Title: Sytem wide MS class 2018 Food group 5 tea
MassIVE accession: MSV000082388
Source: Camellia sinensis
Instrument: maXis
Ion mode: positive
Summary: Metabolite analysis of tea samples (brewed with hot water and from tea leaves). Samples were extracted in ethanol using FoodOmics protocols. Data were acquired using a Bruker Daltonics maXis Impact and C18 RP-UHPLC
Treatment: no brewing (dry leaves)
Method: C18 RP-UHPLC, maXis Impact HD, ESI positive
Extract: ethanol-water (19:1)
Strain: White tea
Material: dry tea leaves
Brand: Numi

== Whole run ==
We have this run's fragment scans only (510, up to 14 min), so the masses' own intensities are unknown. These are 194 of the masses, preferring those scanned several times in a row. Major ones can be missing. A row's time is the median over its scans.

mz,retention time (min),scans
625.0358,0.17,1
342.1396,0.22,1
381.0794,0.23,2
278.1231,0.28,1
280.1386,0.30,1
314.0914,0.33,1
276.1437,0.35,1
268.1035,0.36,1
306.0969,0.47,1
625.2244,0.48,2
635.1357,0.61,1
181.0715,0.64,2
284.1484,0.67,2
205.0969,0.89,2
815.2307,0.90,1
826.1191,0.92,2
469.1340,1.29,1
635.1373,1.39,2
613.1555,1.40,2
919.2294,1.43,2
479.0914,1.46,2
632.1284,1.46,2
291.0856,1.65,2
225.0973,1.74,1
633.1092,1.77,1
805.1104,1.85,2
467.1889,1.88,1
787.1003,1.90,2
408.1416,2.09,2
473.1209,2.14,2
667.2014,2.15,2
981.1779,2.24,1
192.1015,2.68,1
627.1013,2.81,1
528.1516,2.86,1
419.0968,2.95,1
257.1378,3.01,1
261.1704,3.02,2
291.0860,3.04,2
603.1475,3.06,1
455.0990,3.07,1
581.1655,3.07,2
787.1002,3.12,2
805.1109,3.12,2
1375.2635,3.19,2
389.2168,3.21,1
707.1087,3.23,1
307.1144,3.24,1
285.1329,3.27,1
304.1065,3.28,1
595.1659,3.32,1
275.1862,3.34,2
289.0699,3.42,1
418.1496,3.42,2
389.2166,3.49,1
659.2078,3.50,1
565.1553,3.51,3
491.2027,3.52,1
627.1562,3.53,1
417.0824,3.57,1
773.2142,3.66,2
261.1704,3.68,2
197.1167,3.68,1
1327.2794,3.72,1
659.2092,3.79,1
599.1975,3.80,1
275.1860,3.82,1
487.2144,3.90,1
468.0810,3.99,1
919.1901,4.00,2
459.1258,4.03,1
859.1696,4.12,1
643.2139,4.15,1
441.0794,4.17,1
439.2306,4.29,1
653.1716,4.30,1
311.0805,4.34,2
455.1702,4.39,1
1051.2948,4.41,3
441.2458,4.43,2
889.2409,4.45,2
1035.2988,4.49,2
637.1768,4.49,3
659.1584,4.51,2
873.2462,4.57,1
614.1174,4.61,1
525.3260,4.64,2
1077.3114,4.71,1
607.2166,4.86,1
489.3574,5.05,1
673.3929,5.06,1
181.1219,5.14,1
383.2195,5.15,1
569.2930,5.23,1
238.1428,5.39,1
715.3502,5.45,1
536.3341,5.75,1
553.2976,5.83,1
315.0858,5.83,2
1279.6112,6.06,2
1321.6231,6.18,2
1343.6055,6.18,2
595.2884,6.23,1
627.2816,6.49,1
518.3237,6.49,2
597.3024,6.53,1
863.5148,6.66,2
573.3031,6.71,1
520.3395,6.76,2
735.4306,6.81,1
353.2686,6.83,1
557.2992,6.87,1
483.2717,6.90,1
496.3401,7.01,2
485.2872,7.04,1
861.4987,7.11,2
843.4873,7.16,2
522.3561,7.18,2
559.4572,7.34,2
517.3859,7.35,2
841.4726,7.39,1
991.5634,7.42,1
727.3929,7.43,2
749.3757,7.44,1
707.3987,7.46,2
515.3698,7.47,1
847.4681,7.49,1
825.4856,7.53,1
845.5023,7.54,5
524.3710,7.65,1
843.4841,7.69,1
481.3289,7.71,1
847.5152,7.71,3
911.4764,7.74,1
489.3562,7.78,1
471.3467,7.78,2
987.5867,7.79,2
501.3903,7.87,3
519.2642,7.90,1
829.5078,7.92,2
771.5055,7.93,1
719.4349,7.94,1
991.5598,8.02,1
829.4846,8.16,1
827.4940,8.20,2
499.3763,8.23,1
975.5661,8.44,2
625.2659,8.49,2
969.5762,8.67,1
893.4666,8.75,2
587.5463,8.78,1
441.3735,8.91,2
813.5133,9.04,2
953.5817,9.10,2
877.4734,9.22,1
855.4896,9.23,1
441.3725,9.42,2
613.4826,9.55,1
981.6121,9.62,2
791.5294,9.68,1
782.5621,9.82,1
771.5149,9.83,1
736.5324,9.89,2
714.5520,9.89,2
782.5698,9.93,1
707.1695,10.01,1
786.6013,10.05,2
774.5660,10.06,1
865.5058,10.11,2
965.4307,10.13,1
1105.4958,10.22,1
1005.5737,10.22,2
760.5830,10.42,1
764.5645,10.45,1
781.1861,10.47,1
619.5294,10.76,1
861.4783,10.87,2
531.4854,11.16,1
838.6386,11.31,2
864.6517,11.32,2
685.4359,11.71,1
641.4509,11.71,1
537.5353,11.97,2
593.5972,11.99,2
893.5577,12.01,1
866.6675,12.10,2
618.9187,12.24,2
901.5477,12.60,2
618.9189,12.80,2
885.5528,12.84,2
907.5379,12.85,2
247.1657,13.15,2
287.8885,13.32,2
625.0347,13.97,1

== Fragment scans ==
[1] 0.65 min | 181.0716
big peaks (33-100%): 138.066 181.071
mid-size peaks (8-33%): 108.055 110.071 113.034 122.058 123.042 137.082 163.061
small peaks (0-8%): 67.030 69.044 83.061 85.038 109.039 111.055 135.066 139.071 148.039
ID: [M+H]+, C7H8N4O2, Cn1cnc2c1c(=O)[nH]c(=O)n2C, Theobromine [level 2]. (Imidazopyrimidines).
Peaks: 181.071: precursor | 163.061: C7H7N4O+ loss of H2O | 138.066: C6H8N3O+ loss of HNCO | 137.082: C6H9N4+ loss of CO2 | 135.066: C6H7N4+ loss of CH2O2 | 113.034: C4H5N2O2+ loss of C3H4N2 | 110.071: C5H8N3+ loss of C2HNO2 | 109.039: C5H5N2O+ loss of C2H4N2O | 108.055: C5H6N3+ loss of C2H3NO2 | 83.061: C4H7N2+ loss of C3H2N2O2 | 69.044: C3H5N2+

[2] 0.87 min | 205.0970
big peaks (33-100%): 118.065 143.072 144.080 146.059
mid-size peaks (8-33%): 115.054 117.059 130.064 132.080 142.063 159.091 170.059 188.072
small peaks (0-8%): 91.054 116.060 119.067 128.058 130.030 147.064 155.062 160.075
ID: C11H12N2O2, seen as [M+H]+. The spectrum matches Tryptophan, c12ccccc1[nH]cc2CC(N)C(=O)O (MSI level 2).
Peaks: 170.059: C11H8NO+ loss of H2O + NH3 | 159.091: C10H11N2+ tryptophan immonium | 146.059: C9H8NO+ loss of C2H5NO | 144.080: C10H10N+ loss of CH3NO2 | 132.080: C9H10N+ loss of C2H3NO2 | 130.064: C9H8N+ indolylmethyl (quinolinium) | 118.065: C8H8N+ loss of C3H5NO2 | 115.054: C9H7+ loss of C2H6N2O2 | 91.054: C7H7+

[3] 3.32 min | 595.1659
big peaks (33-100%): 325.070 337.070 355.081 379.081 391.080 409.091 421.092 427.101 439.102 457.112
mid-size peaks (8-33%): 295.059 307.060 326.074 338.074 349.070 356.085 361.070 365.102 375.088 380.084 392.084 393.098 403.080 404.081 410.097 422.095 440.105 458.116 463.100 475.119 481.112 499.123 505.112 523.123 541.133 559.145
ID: [M+H]+, C27H30O15, O=c1cc(-c2ccc(O)cc2)oc2c(C3OC(CO)C(O)C(O)C3O)c(O)c(C3OC(CO)C(O)C(O)C3O)c(O)c12, Vicenin 2 [level 2] Could also be 5,7-dihydroxy-3-(4-hydroxyphenyl)-6,8-bis[3,4,5-trihydroxy-6-(hydroxymethyl)oxan-2-yl]chromen-4-one (O=c1c(-c2ccc(O)cc2)coc2c(C3OC(CO)C(O)C(O)C3O)c(O)c(C3OC(CO)C(O)C(O)C3O)c(O)c12).
Peaks: 559.145: C27H27O13+ loss of 2 H2O | 541.133: C27H25O12+ loss of 3 H2O | 523.123: C27H23O11+ | 499.123: C25H23O11+ | 481.112: C25H21O10+ | 475.119: C23H23O11+ | 463.100: C25H19O9+ | 457.112: C23H21O10+ | 427.101: C22H19O9+ | 365.102: C21H17O6+ | 355.081: C19H15O7+ | 337.070: C19H13O6+ | 325.070: C18H13O6+ | 307.060: C18H11O5+ | 295.059: C17H11O5+

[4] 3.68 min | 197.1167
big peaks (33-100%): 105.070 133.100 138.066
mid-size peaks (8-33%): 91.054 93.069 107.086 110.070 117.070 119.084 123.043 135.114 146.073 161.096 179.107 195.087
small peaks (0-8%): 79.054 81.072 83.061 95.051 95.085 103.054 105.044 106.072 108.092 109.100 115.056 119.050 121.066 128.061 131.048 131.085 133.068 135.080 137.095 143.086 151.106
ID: [M+H]+ of C11H16O3, probably Loliolide, CC1(C)CC(O)CC2(C)OC(=O)C=C12. (p = 0.87).
Peaks: 179.107: C11H15O2+ loss of H2O | 161.096: C11H13O+ loss of 2 H2O | 137.095: C9H13O+ loss of C2H4O2 | 133.100: C10H13+ loss of CH2O2 + H2O | 131.085: C10H11+ | 123.043: C7H7O2+ loss of C4H10O | 121.066: C8H9O+ loss of C3H8O2 | 119.084: C9H11+ loss of C2H6O3 | 117.070: C9H9+ | 109.100: C8H13+ loss of C3H4O3 | 107.086: C8H11+ loss of C3H6O3 | 105.070: C8H9+ loss of C3H8O3 | 103.054: C8H7+ | 93.069: C7H9+ | 91.054: C7H7+ | 79.054: C6H7+
Ranked candidates for C11H16O3 [M+H]+: Loliolide, CC1(C)CC(O)CC2(C)OC(=O)C=C12 (0.87) | none of these (0.13)

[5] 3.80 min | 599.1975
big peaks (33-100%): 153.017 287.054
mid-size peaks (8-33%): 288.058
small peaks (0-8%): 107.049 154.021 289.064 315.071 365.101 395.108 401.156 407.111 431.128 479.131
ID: [M+H]+ of C27H34O15; best candidate, uncertain: Phloretin + C-Hex, C-Hex, O=C(CCc1ccc(O)cc1)c1c(O)c(C2OC(CO)C(O)C(O)C2O)c(O)c(C2OC(CO)C(O)C(O)C2O)c1O. This scan alone may not settle the call. (p = 0.68).
Peaks: 315.071: C13H15O9+ | 287.054: C15H11O6+ | 153.017: C7H5O4+
Ranked candidates for C27H34O15 [M+H]+: Phloretin + C-Hex, C-Hex, O=C(CCc1ccc(O)cc1)c1c(O)c(C2OC(CO)C(O)C(O)C2O)c(O)c(C2OC(CO)C(O)C(O)C2O)c1O (0.68) | O=C(CCc1cc(C2OC(CO)C(O)C(O)C2O)c(O)c(C2OC(CO)C(O)C(O)C2O)c1)c1c(O)cc(O)cc1O (0.03) | none of these (0.29)

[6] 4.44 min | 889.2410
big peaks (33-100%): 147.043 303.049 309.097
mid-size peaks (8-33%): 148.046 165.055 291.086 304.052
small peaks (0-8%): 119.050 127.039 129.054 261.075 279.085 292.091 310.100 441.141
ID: Putatively camelliquercetiside C (C41H44O22, [M+H]+): CC1OC(OCC2OC(Oc3c(-c4ccc(O)c(O)c4)oc4cc(O)cc(O)c4c3=O)C(OC(=O)C=Cc3ccc(O)cc3)C(OC3OCC(O)C(O)C3O)C2O)C(O)C(O)C1O Isomers are not excluded.
Peaks: 309.097: C15H17O7+ | 303.049: C15H11O7+ | 291.086: C15H15O6+ | 279.085: C14H15O6+ | 261.075: C14H13O5+ | 165.055: C9H9O3+ | 147.043: C9H7O2+ | 129.054: C6H9O3+ | 127.039: C6H7O3+ | 119.050: C8H7O+

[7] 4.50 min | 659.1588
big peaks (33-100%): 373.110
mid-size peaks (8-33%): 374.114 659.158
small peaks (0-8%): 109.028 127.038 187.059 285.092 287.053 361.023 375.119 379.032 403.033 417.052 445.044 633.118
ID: Tentatively CC(=O)OC1C(O)C(CO)OC(Oc2c(-c3ccc(O)cc3)oc3cc(O)cc(O)c3c2=O)C1OC1OC(C)C(O)C(O)C1O or a related isomer (C29H32O16, [M+Na]+). (p = 0.52) Class: Flavonoids.

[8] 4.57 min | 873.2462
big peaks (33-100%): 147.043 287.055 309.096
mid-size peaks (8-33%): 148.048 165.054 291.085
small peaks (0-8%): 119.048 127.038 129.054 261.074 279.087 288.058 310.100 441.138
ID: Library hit: camellikaempferoside A; C41H44O21; [M+H]+; CC1OC(OCC2OC(Oc3c(-c4ccc(O)cc4)oc4cc(O)cc(O)c4c3=O)C(OC(=O)C=Cc3ccc(O)cc3)C(OC3OCC(O)C(O)C3O)C2O)C(O)C(O)C1O. Stereochemistry is not determined. Belongs to Phenylpropanoids and polyketides > Flavonoids.
Peaks: 441.138: C20H25O11+ | 309.096: C15H17O7+ | 291.085: C15H15O6+ | 287.055: C15H11O6+ | 279.087: C14H15O6+ | 261.074: C14H13O5+ | 165.054: C9H9O3+ | 147.043: C9H7O2+ | 129.054: C6H9O3+ | 127.038: C6H7O3+ | 119.048: C8H7O+

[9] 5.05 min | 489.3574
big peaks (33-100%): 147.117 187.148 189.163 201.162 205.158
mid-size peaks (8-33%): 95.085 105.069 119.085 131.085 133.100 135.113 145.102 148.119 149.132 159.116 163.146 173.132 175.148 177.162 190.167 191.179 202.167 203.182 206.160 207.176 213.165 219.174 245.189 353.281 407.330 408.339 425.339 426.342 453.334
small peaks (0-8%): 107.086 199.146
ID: Level 3: C30H48O5 | [M+H]+ | euscaphic acid or isomer | CC1CCC2(C(=O)O)CCC3(C)C(=CCC4C5(C)CC(O)C(O)C(C)(C)C5CCC43C)C2C1(C)O.
Peaks: 425.339: C29H45O2+ loss of CH2O2 + H2O | 407.330: C29H43O+ | 245.189: C17H25O+ | 219.174: C15H23O+ | 213.165: C16H21+ | 205.158: C14H21O+ | 201.162: C15H21+ | 191.179: C14H23+ | 189.163: C14H21+ | 187.148: C14H19+ | 177.162: C13H21+ | 175.148: C13H19+ | 173.132: C13H17+ | 159.116: C12H15+ | 149.132: C11H17+ | 147.117: C11H15+ | 145.102: C11H13+ | 133.100: C10H13+ | 131.085: C10H11+ | 119.085: C9H11+ | 107.086: C8H11+ | 105.069: C8H9+

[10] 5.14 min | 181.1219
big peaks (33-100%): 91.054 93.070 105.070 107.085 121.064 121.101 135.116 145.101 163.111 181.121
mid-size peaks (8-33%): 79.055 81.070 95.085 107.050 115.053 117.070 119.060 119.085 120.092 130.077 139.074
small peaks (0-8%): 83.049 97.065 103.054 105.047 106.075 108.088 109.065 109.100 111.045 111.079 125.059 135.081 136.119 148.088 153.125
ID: [M+H]+ of C11H16O2. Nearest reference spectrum Dihydroactinidiolide, C12=CC(=O)OC1(C)CCCC2(C)C; the fit is partial, so an isomer is as likely. (Organoheterocyclic compounds > Benzofurans).
Peaks: 181.121: precursor | 163.111: C11H15O+ loss of H2O | 145.101: C11H13+ loss of 2 H2O | 139.074: C8H11O2+ loss of C3H6 | 135.116: C10H15+ loss of CH2O2 | 125.059: C7H9O2+ loss of C4H8 | 121.101: C9H13+ loss of C2H4O2 | 121.064: C8H9O+ loss of C3H8O | 119.085: C9H11+ loss of C2H6O2 | 117.070: C9H9+ | 109.100: C8H13+ loss of C3H4O2 | 109.065: C7H9O+ loss of C4H8O | 107.085: C8H11+ loss of C3H6O2 | 107.050: C7H7O+ loss of C4H10O | 105.070: C8H9+ loss of C3H8O2 | 103.054: C8H7+ | 97.065: C6H9O+ loss of C5H8O | 95.085: C7H11+ loss of C4H6O2 | 93.070: C7H9+ loss of C4H8O2 | 91.054: C7H7+ loss of C4H10O2 | 83.049: C5H7O+ loss of C6H10O | 81.070: C6H9+ | 79.055: C6H7+

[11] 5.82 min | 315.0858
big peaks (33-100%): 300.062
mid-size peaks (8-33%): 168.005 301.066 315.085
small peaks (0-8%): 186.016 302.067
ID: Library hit: Pectolinarigenin; C17H14O6; [M+H]+; COc1ccc(-c2cc(=O)c3c(O)c(OC)c(O)cc3o2)cc1. Ambiguous: Velutin (COc1cc(O)c2c(=O)cc(-c3ccc(O)c(OC)c3)oc2c1) fits too.

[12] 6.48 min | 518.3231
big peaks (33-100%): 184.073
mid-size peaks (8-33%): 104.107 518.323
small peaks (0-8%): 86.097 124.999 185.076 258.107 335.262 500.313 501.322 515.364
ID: Lipid: LPC 18:3 (C26H48NO7P, [M+H]+).
Peaks: 518.323: precursor | 500.313: C26H47NO6P+ loss of H2O | 184.073: C5H15NO4P+ | 124.999: C2H6O4P+ | 104.107: C5H14NO+

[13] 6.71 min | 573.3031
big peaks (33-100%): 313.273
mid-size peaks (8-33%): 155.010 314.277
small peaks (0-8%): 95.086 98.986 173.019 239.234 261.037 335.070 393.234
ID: Likely the lipid LPI 16:0 (C25H49O12P, [M+H]+). (p = 0.90).
Peaks: 313.273: C19H37O3+ | 155.010: C3H8O5P+

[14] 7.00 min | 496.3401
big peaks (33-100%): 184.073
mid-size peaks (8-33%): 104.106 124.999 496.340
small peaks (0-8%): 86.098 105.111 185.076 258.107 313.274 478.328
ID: [M+H]+ of LPC 16:0, C24H50NO7P (rule-based lipid annotation).
Peaks: 496.340: precursor | 478.328: C24H49NO6P+ loss of H2O | 313.274: C19H37O3+ | 184.073: C5H15NO4P+ | 124.999: C2H6O4P+ | 104.106: C5H14NO+

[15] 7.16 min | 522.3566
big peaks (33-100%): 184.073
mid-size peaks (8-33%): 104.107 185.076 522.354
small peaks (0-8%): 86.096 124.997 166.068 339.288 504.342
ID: LPC 18:1, C26H52NO7P, [M+H]+; lysophosphatidylcholine by its class-specific fragments.
Peaks: 522.354: precursor | 504.342: C26H51NO6P+ loss of H2O | 339.288: C21H39O3+ | 184.073: C5H15NO4P+ | 104.107: C5H14NO+

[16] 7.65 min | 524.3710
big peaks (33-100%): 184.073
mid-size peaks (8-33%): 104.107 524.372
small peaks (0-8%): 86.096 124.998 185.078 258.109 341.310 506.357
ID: LPC 18:0, C26H54NO7P, [M+H]+; lysophosphatidylcholine by its class-specific fragments.
Peaks: 524.372: precursor | 506.357: C26H53NO6P+ loss of H2O | 258.109: C8H21NO6P+ | 184.073: C5H15NO4P+ | 104.107: C5H14NO+

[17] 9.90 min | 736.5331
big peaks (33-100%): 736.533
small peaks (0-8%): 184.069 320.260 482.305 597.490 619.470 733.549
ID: A weak lead: HexCer 34:2;O3, C40H75NO9, [M+Na]+. This ion alone may not settle the call. (p = 0.86).
Peaks: 736.533: precursor | 597.490: C39H65O4+ | 482.305: C24H45NNaO7+

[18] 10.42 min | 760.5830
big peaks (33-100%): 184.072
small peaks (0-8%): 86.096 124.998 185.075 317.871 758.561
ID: PC 34:1, C42H82NO8P, [M+H]+; phosphatidylcholine by its class-specific fragments.
Peaks: 184.072: C5H15NO4P+

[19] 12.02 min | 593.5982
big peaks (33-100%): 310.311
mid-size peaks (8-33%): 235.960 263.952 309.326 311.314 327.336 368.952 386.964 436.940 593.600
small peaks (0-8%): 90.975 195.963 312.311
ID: [M+H]+ of C38H76N2O2; probably CCCCCCCCCCCCCCCCCC(=O)NCCNC(=O)CCCCCCCCCCCCCCCCC or a near isomer. (p = 0.73). Class: Fatty Acyls.
Peaks: 593.600: precursor | 327.336: C20H43N2O+ | 310.311: C20H40NO+ | 309.326: C20H41N2+

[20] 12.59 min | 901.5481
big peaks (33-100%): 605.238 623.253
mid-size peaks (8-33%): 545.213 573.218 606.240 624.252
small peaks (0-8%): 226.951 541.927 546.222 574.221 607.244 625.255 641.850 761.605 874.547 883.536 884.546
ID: Tentatively C=Cc1c(C)c2cc3nc(c4c5[nH]c(cc6nc(cc1[nH]2)C(C=O)=C6CC)c(C)c5C(=O)C4(O)C(=O)OC)C(CCC(=O)OCC=C(C)CCCC(C)CCCC(C)CCCC(C)C)C3C or a related isomer (C55H72N4O7, [M+H]+). (p = 0.52).
Peaks: 883.536: C55H71N4O6+ loss of H2O | 623.253: C35H35N4O7+ | 605.238: C35H33N4O6+

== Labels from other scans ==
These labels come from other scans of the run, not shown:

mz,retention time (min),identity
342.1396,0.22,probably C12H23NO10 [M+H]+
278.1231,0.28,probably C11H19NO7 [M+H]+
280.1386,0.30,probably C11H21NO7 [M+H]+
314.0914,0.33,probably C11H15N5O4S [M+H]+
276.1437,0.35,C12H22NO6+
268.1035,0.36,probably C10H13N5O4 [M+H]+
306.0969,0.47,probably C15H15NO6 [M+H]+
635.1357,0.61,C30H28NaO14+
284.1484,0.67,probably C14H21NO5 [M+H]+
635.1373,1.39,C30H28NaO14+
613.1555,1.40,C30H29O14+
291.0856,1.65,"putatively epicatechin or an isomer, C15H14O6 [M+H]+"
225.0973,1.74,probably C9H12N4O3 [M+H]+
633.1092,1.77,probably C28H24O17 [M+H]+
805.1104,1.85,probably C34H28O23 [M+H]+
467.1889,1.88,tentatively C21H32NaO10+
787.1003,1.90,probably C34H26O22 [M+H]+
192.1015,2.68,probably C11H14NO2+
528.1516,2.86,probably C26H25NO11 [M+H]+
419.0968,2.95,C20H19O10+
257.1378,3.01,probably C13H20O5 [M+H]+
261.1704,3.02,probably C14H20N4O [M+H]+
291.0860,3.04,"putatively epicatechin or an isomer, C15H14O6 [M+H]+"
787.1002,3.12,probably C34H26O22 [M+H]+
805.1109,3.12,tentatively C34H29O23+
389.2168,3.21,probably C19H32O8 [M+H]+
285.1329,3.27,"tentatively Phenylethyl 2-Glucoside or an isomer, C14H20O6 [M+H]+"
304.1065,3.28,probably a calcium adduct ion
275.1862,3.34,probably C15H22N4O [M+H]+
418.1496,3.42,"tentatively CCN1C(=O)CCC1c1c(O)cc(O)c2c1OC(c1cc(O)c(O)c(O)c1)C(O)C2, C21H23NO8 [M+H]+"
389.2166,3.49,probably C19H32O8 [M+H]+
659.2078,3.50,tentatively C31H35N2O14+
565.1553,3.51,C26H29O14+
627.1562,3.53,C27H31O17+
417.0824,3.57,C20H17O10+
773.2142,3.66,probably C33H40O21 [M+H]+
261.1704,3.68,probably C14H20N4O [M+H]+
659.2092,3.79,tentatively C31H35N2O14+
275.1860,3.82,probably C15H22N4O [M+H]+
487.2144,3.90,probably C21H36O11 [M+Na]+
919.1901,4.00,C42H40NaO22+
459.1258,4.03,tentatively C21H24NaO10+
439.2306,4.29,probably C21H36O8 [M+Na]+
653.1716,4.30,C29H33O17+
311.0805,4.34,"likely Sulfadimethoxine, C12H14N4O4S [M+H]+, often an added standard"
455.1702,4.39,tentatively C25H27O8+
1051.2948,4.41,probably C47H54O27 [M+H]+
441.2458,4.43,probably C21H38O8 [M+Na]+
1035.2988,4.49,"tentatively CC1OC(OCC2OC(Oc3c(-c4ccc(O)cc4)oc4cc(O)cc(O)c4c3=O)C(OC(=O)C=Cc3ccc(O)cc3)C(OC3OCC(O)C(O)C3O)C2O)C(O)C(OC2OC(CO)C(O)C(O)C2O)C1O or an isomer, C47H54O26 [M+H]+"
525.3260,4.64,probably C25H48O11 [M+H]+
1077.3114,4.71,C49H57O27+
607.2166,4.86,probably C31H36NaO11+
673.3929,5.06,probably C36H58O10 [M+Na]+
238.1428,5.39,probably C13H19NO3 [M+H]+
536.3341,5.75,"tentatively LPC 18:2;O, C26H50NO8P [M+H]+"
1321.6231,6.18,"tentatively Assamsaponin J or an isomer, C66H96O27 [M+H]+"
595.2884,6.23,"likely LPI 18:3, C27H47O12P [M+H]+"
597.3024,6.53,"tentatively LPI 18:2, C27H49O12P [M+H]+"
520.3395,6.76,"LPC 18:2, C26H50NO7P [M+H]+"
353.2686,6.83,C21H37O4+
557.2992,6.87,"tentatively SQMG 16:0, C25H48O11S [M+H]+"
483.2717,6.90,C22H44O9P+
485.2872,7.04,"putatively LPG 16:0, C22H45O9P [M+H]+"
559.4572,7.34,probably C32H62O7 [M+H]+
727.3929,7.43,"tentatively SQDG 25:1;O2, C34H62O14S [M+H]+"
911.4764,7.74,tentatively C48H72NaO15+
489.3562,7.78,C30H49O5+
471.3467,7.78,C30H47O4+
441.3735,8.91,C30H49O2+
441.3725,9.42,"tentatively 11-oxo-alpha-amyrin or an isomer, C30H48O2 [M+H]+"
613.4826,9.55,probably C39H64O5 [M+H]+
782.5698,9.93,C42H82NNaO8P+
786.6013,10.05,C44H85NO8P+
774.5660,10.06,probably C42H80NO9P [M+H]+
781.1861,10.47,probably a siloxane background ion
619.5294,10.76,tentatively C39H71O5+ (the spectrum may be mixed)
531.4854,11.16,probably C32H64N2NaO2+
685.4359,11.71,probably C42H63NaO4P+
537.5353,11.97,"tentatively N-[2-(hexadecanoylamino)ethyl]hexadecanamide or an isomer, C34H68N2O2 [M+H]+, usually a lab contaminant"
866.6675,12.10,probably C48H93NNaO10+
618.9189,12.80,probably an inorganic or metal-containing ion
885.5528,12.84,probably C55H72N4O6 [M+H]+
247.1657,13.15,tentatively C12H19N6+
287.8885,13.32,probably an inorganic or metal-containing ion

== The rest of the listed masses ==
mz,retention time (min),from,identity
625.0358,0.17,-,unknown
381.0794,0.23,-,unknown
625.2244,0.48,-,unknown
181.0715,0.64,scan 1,"putatively Theobromine, C7H8N4O2 [M+H]+"
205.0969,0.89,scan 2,"putatively Tryptophan, C11H12N2O2 [M+H]+"
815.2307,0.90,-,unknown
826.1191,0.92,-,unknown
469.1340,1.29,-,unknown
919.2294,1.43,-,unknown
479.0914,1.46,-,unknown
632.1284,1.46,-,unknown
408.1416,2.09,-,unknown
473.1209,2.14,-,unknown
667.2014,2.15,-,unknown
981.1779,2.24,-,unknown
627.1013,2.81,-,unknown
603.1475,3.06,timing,probably [2M+Na]+ of the molecule that gives 291.0860 (putatively epicatechin or an isomer)
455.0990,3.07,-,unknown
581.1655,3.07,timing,probably [2M+H]+ of the molecule that gives 291.0860 (putatively epicatechin or an isomer)
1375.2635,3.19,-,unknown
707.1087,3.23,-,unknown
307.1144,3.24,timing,probably [M+Na]+ of the molecule that gives 285.1329 (tentatively Phenylethyl 2-Glucoside or an isomer)
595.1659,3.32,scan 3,"putatively Vicenin 2 or an isomer, C27H30O15 [M+H]+"
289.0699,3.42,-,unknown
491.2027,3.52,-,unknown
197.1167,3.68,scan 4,"likely Loliolide, C11H16O3 [M+H]+"
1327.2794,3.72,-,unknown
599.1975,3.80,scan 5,"tentatively Phloretin + C-Hex, C-Hex, C27H34O15 [M+H]+"
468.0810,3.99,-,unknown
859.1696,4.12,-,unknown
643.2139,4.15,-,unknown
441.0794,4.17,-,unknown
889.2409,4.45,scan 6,"putatively camelliquercetiside C or an isomer, C41H44O22 [M+H]+"
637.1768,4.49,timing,probably [M+H]+ of the molecule that gives 659.1584 (C29H32O16)
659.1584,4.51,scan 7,"tentatively CC(=O)OC1C(O)C(CO)OC(Oc2c(-c3ccc(O)cc3)oc3cc(O)cc(O)c3c2=O)C1OC1OC(C)C(O)C(O)C1O or an isomer, C29H32O16 [M+Na]+"
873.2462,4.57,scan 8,"putatively camellikaempferoside A or an isomer, C41H44O21 [M+H]+"
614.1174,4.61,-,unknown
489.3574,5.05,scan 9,"tentatively euscaphic acid or an isomer, C30H48O5 [M+H]+"
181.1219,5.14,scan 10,"tentatively Dihydroactinidiolide or an isomer, C11H16O2 [M+H]+"
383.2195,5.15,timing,probably [2M+Na]+ of the molecule that gives 181.1219 (tentatively Dihydroactinidiolide or an isomer)
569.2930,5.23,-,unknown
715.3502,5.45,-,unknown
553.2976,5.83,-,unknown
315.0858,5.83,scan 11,"putatively Pectolinarigenin or an isomer, C17H14O6 [M+H]+"
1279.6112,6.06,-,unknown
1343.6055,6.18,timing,probably [M+Na]+ of the molecule that gives 1321.6231 (tentatively Assamsaponin J or an isomer)
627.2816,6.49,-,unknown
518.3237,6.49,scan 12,"LPC 18:3, C26H48NO7P [M+H]+"
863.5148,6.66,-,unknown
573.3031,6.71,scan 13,"likely LPI 16:0, C25H49O12P [M+H]+"
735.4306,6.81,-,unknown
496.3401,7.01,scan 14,"LPC 16:0, C24H50NO7P [M+H]+"
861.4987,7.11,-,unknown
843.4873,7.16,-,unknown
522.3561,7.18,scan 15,"LPC 18:1, C26H52NO7P [M+H]+"
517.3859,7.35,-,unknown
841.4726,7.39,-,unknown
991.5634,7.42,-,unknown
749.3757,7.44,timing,probably [M+Na]+ of the molecule that gives 727.3929 (tentatively SQDG 25:1;O2)
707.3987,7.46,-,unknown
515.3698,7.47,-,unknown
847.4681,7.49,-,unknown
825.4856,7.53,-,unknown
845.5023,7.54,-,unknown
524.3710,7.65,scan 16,"LPC 18:0, C26H54NO7P [M+H]+"
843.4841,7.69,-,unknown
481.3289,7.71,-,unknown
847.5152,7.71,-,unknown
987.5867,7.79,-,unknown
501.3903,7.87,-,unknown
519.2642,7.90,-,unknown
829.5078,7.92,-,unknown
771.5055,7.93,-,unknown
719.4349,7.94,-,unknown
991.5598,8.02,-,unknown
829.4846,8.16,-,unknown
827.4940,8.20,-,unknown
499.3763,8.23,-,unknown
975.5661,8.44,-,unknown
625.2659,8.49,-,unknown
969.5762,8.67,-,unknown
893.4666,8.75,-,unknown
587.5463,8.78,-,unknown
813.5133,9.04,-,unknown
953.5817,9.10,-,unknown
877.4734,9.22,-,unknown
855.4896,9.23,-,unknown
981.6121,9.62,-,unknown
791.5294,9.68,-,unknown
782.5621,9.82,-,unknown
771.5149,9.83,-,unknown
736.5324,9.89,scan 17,"tentatively HexCer 34:2;O3, C40H75NO9 [M+Na]+"
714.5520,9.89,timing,probably [M+H]+ of the molecule that gives 736.5324 (tentatively HexCer 34:2;O3)
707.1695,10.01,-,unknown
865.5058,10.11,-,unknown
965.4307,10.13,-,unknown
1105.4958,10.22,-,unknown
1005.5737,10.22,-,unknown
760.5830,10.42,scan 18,"PC 34:1, C42H82NO8P [M+H]+"
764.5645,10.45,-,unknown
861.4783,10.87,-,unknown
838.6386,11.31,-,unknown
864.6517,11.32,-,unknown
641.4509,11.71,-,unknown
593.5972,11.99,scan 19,"likely CCCCCCCCCCCCCCCCCC(=O)NCCNC(=O)CCCCCCCCCCCCCCCCC or an isomer, C38H76N2O2 [M+H]+, usually a lab contaminant"
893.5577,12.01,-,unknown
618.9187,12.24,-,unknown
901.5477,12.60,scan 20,"tentatively C=Cc1c(C)c2cc3nc(c4c5[nH]c(cc6nc(cc1[nH]2)C(C=O)=C6CC)c(C)c5C(=O)C4(O)C(=O)OC)C(CCC(=O)OCC=C(C)CCCC(C)CCCC(C)CCCC(C)C)C3C or an isomer, C55H72N4O7 [M+H]+"
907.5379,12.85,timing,probably [M+Na]+ of the molecule that gives 885.5528 (C55H72N4O6)
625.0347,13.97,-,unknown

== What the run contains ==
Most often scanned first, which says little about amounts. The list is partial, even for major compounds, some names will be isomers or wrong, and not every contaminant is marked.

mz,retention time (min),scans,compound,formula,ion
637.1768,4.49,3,tentatively CC(=O)OC1C(O)C(CO)OC(Oc2c(-c3ccc(O)cc3)oc3cc(O)cc(O)c3c2=O)C1OC1OC(C)C(O)C(O)C1O or an isomer,C29H32O16,probably [M+H]+
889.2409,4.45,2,putatively camelliquercetiside C or an isomer,C41H44O22,[M+H]+
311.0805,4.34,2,"likely Sulfadimethoxine, often an added standard",C12H14N4O4S,[M+H]+
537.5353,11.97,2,"tentatively N-[2-(hexadecanoylamino)ethyl]hexadecanamide or an isomer, usually a lab contaminant",C34H68N2O2,[M+H]+
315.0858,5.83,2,putatively Pectolinarigenin or an isomer,C17H14O6,[M+H]+
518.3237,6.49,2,LPC 18:3,C26H48NO7P,[M+H]+
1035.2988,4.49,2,tentatively CC1OC(OCC2OC(Oc3c(-c4ccc(O)cc4)oc4cc(O)cc(O)c4c3=O)C(OC(=O)C=Cc3ccc(O)cc3)C(OC3OCC(O)C(O)C3O)C2O)C(O)C(OC2OC(CO)C(O)C(O)C2O)C1O or an isomer,C47H54O26,[M+H]+
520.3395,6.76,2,LPC 18:2,C26H50NO7P,[M+H]+
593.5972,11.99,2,"likely CCCCCCCCCCCCCCCCCC(=O)NCCNC(=O)CCCCCCCCCCCCCCCCC or an isomer, usually a lab contaminant",C38H76N2O2,[M+H]+
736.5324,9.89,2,tentatively HexCer 34:2;O3,C40H75NO9,[M+Na]+
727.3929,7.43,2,tentatively SQDG 25:1;O2,C34H62O14S,[M+H]+
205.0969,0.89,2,putatively Tryptophan,C11H12N2O2,[M+H]+
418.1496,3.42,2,tentatively CCN1C(=O)CCC1c1c(O)cc(O)c2c1OC(c1cc(O)c(O)c(O)c1)C(O)C2,C21H23NO8,[M+H]+
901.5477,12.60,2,tentatively C=Cc1c(C)c2cc3nc(c4c5[nH]c(cc6nc(cc1[nH]2)C(C=O)=C6CC)c(C)c5C(=O)C4(O)C(=O)OC)C(CCC(=O)OCC=C(C)CCCC(C)CCCC(C)CCCC(C)C)C3C or an isomer,C55H72N4O7,[M+H]+
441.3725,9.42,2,tentatively 11-oxo-alpha-amyrin or an isomer,C30H48O2,[M+H]+
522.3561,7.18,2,LPC 18:1,C26H52NO7P,[M+H]+
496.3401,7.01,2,LPC 16:0,C24H50NO7P,[M+H]+
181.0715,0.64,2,putatively Theobromine,C7H8N4O2,[M+H]+
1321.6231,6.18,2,tentatively Assamsaponin J or an isomer,C66H96O27,[M+H]+
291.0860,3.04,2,putatively epicatechin or an isomer,C15H14O6,[M+H]+
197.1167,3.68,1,likely Loliolide,C11H16O3,[M+H]+
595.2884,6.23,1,likely LPI 18:3,C27H47O12P,[M+H]+
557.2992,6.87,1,tentatively SQMG 16:0,C25H48O11S,[M+H]+
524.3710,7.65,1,LPC 18:0,C26H54NO7P,[M+H]+
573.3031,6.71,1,likely LPI 16:0,C25H49O12P,[M+H]+
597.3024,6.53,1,tentatively LPI 18:2,C27H49O12P,[M+H]+
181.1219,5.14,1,tentatively Dihydroactinidiolide or an isomer,C11H16O2,[M+H]+
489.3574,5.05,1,tentatively euscaphic acid or an isomer,C30H48O5,[M+H]+
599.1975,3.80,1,"tentatively Phloretin + C-Hex, C-Hex",C27H34O15,[M+H]+
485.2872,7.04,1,putatively LPG 16:0,C22H45O9P,[M+H]+
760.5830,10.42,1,PC 34:1,C42H82NO8P,[M+H]+
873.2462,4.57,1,putatively camellikaempferoside A or an isomer,C41H44O21,[M+H]+
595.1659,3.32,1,putatively Vicenin 2 or an isomer,C27H30O15,[M+H]+
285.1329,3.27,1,tentatively Phenylethyl 2-Glucoside or an isomer,C14H20O6,[M+H]+
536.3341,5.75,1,tentatively LPC 18:2;O,C26H50NO8P,[M+H]+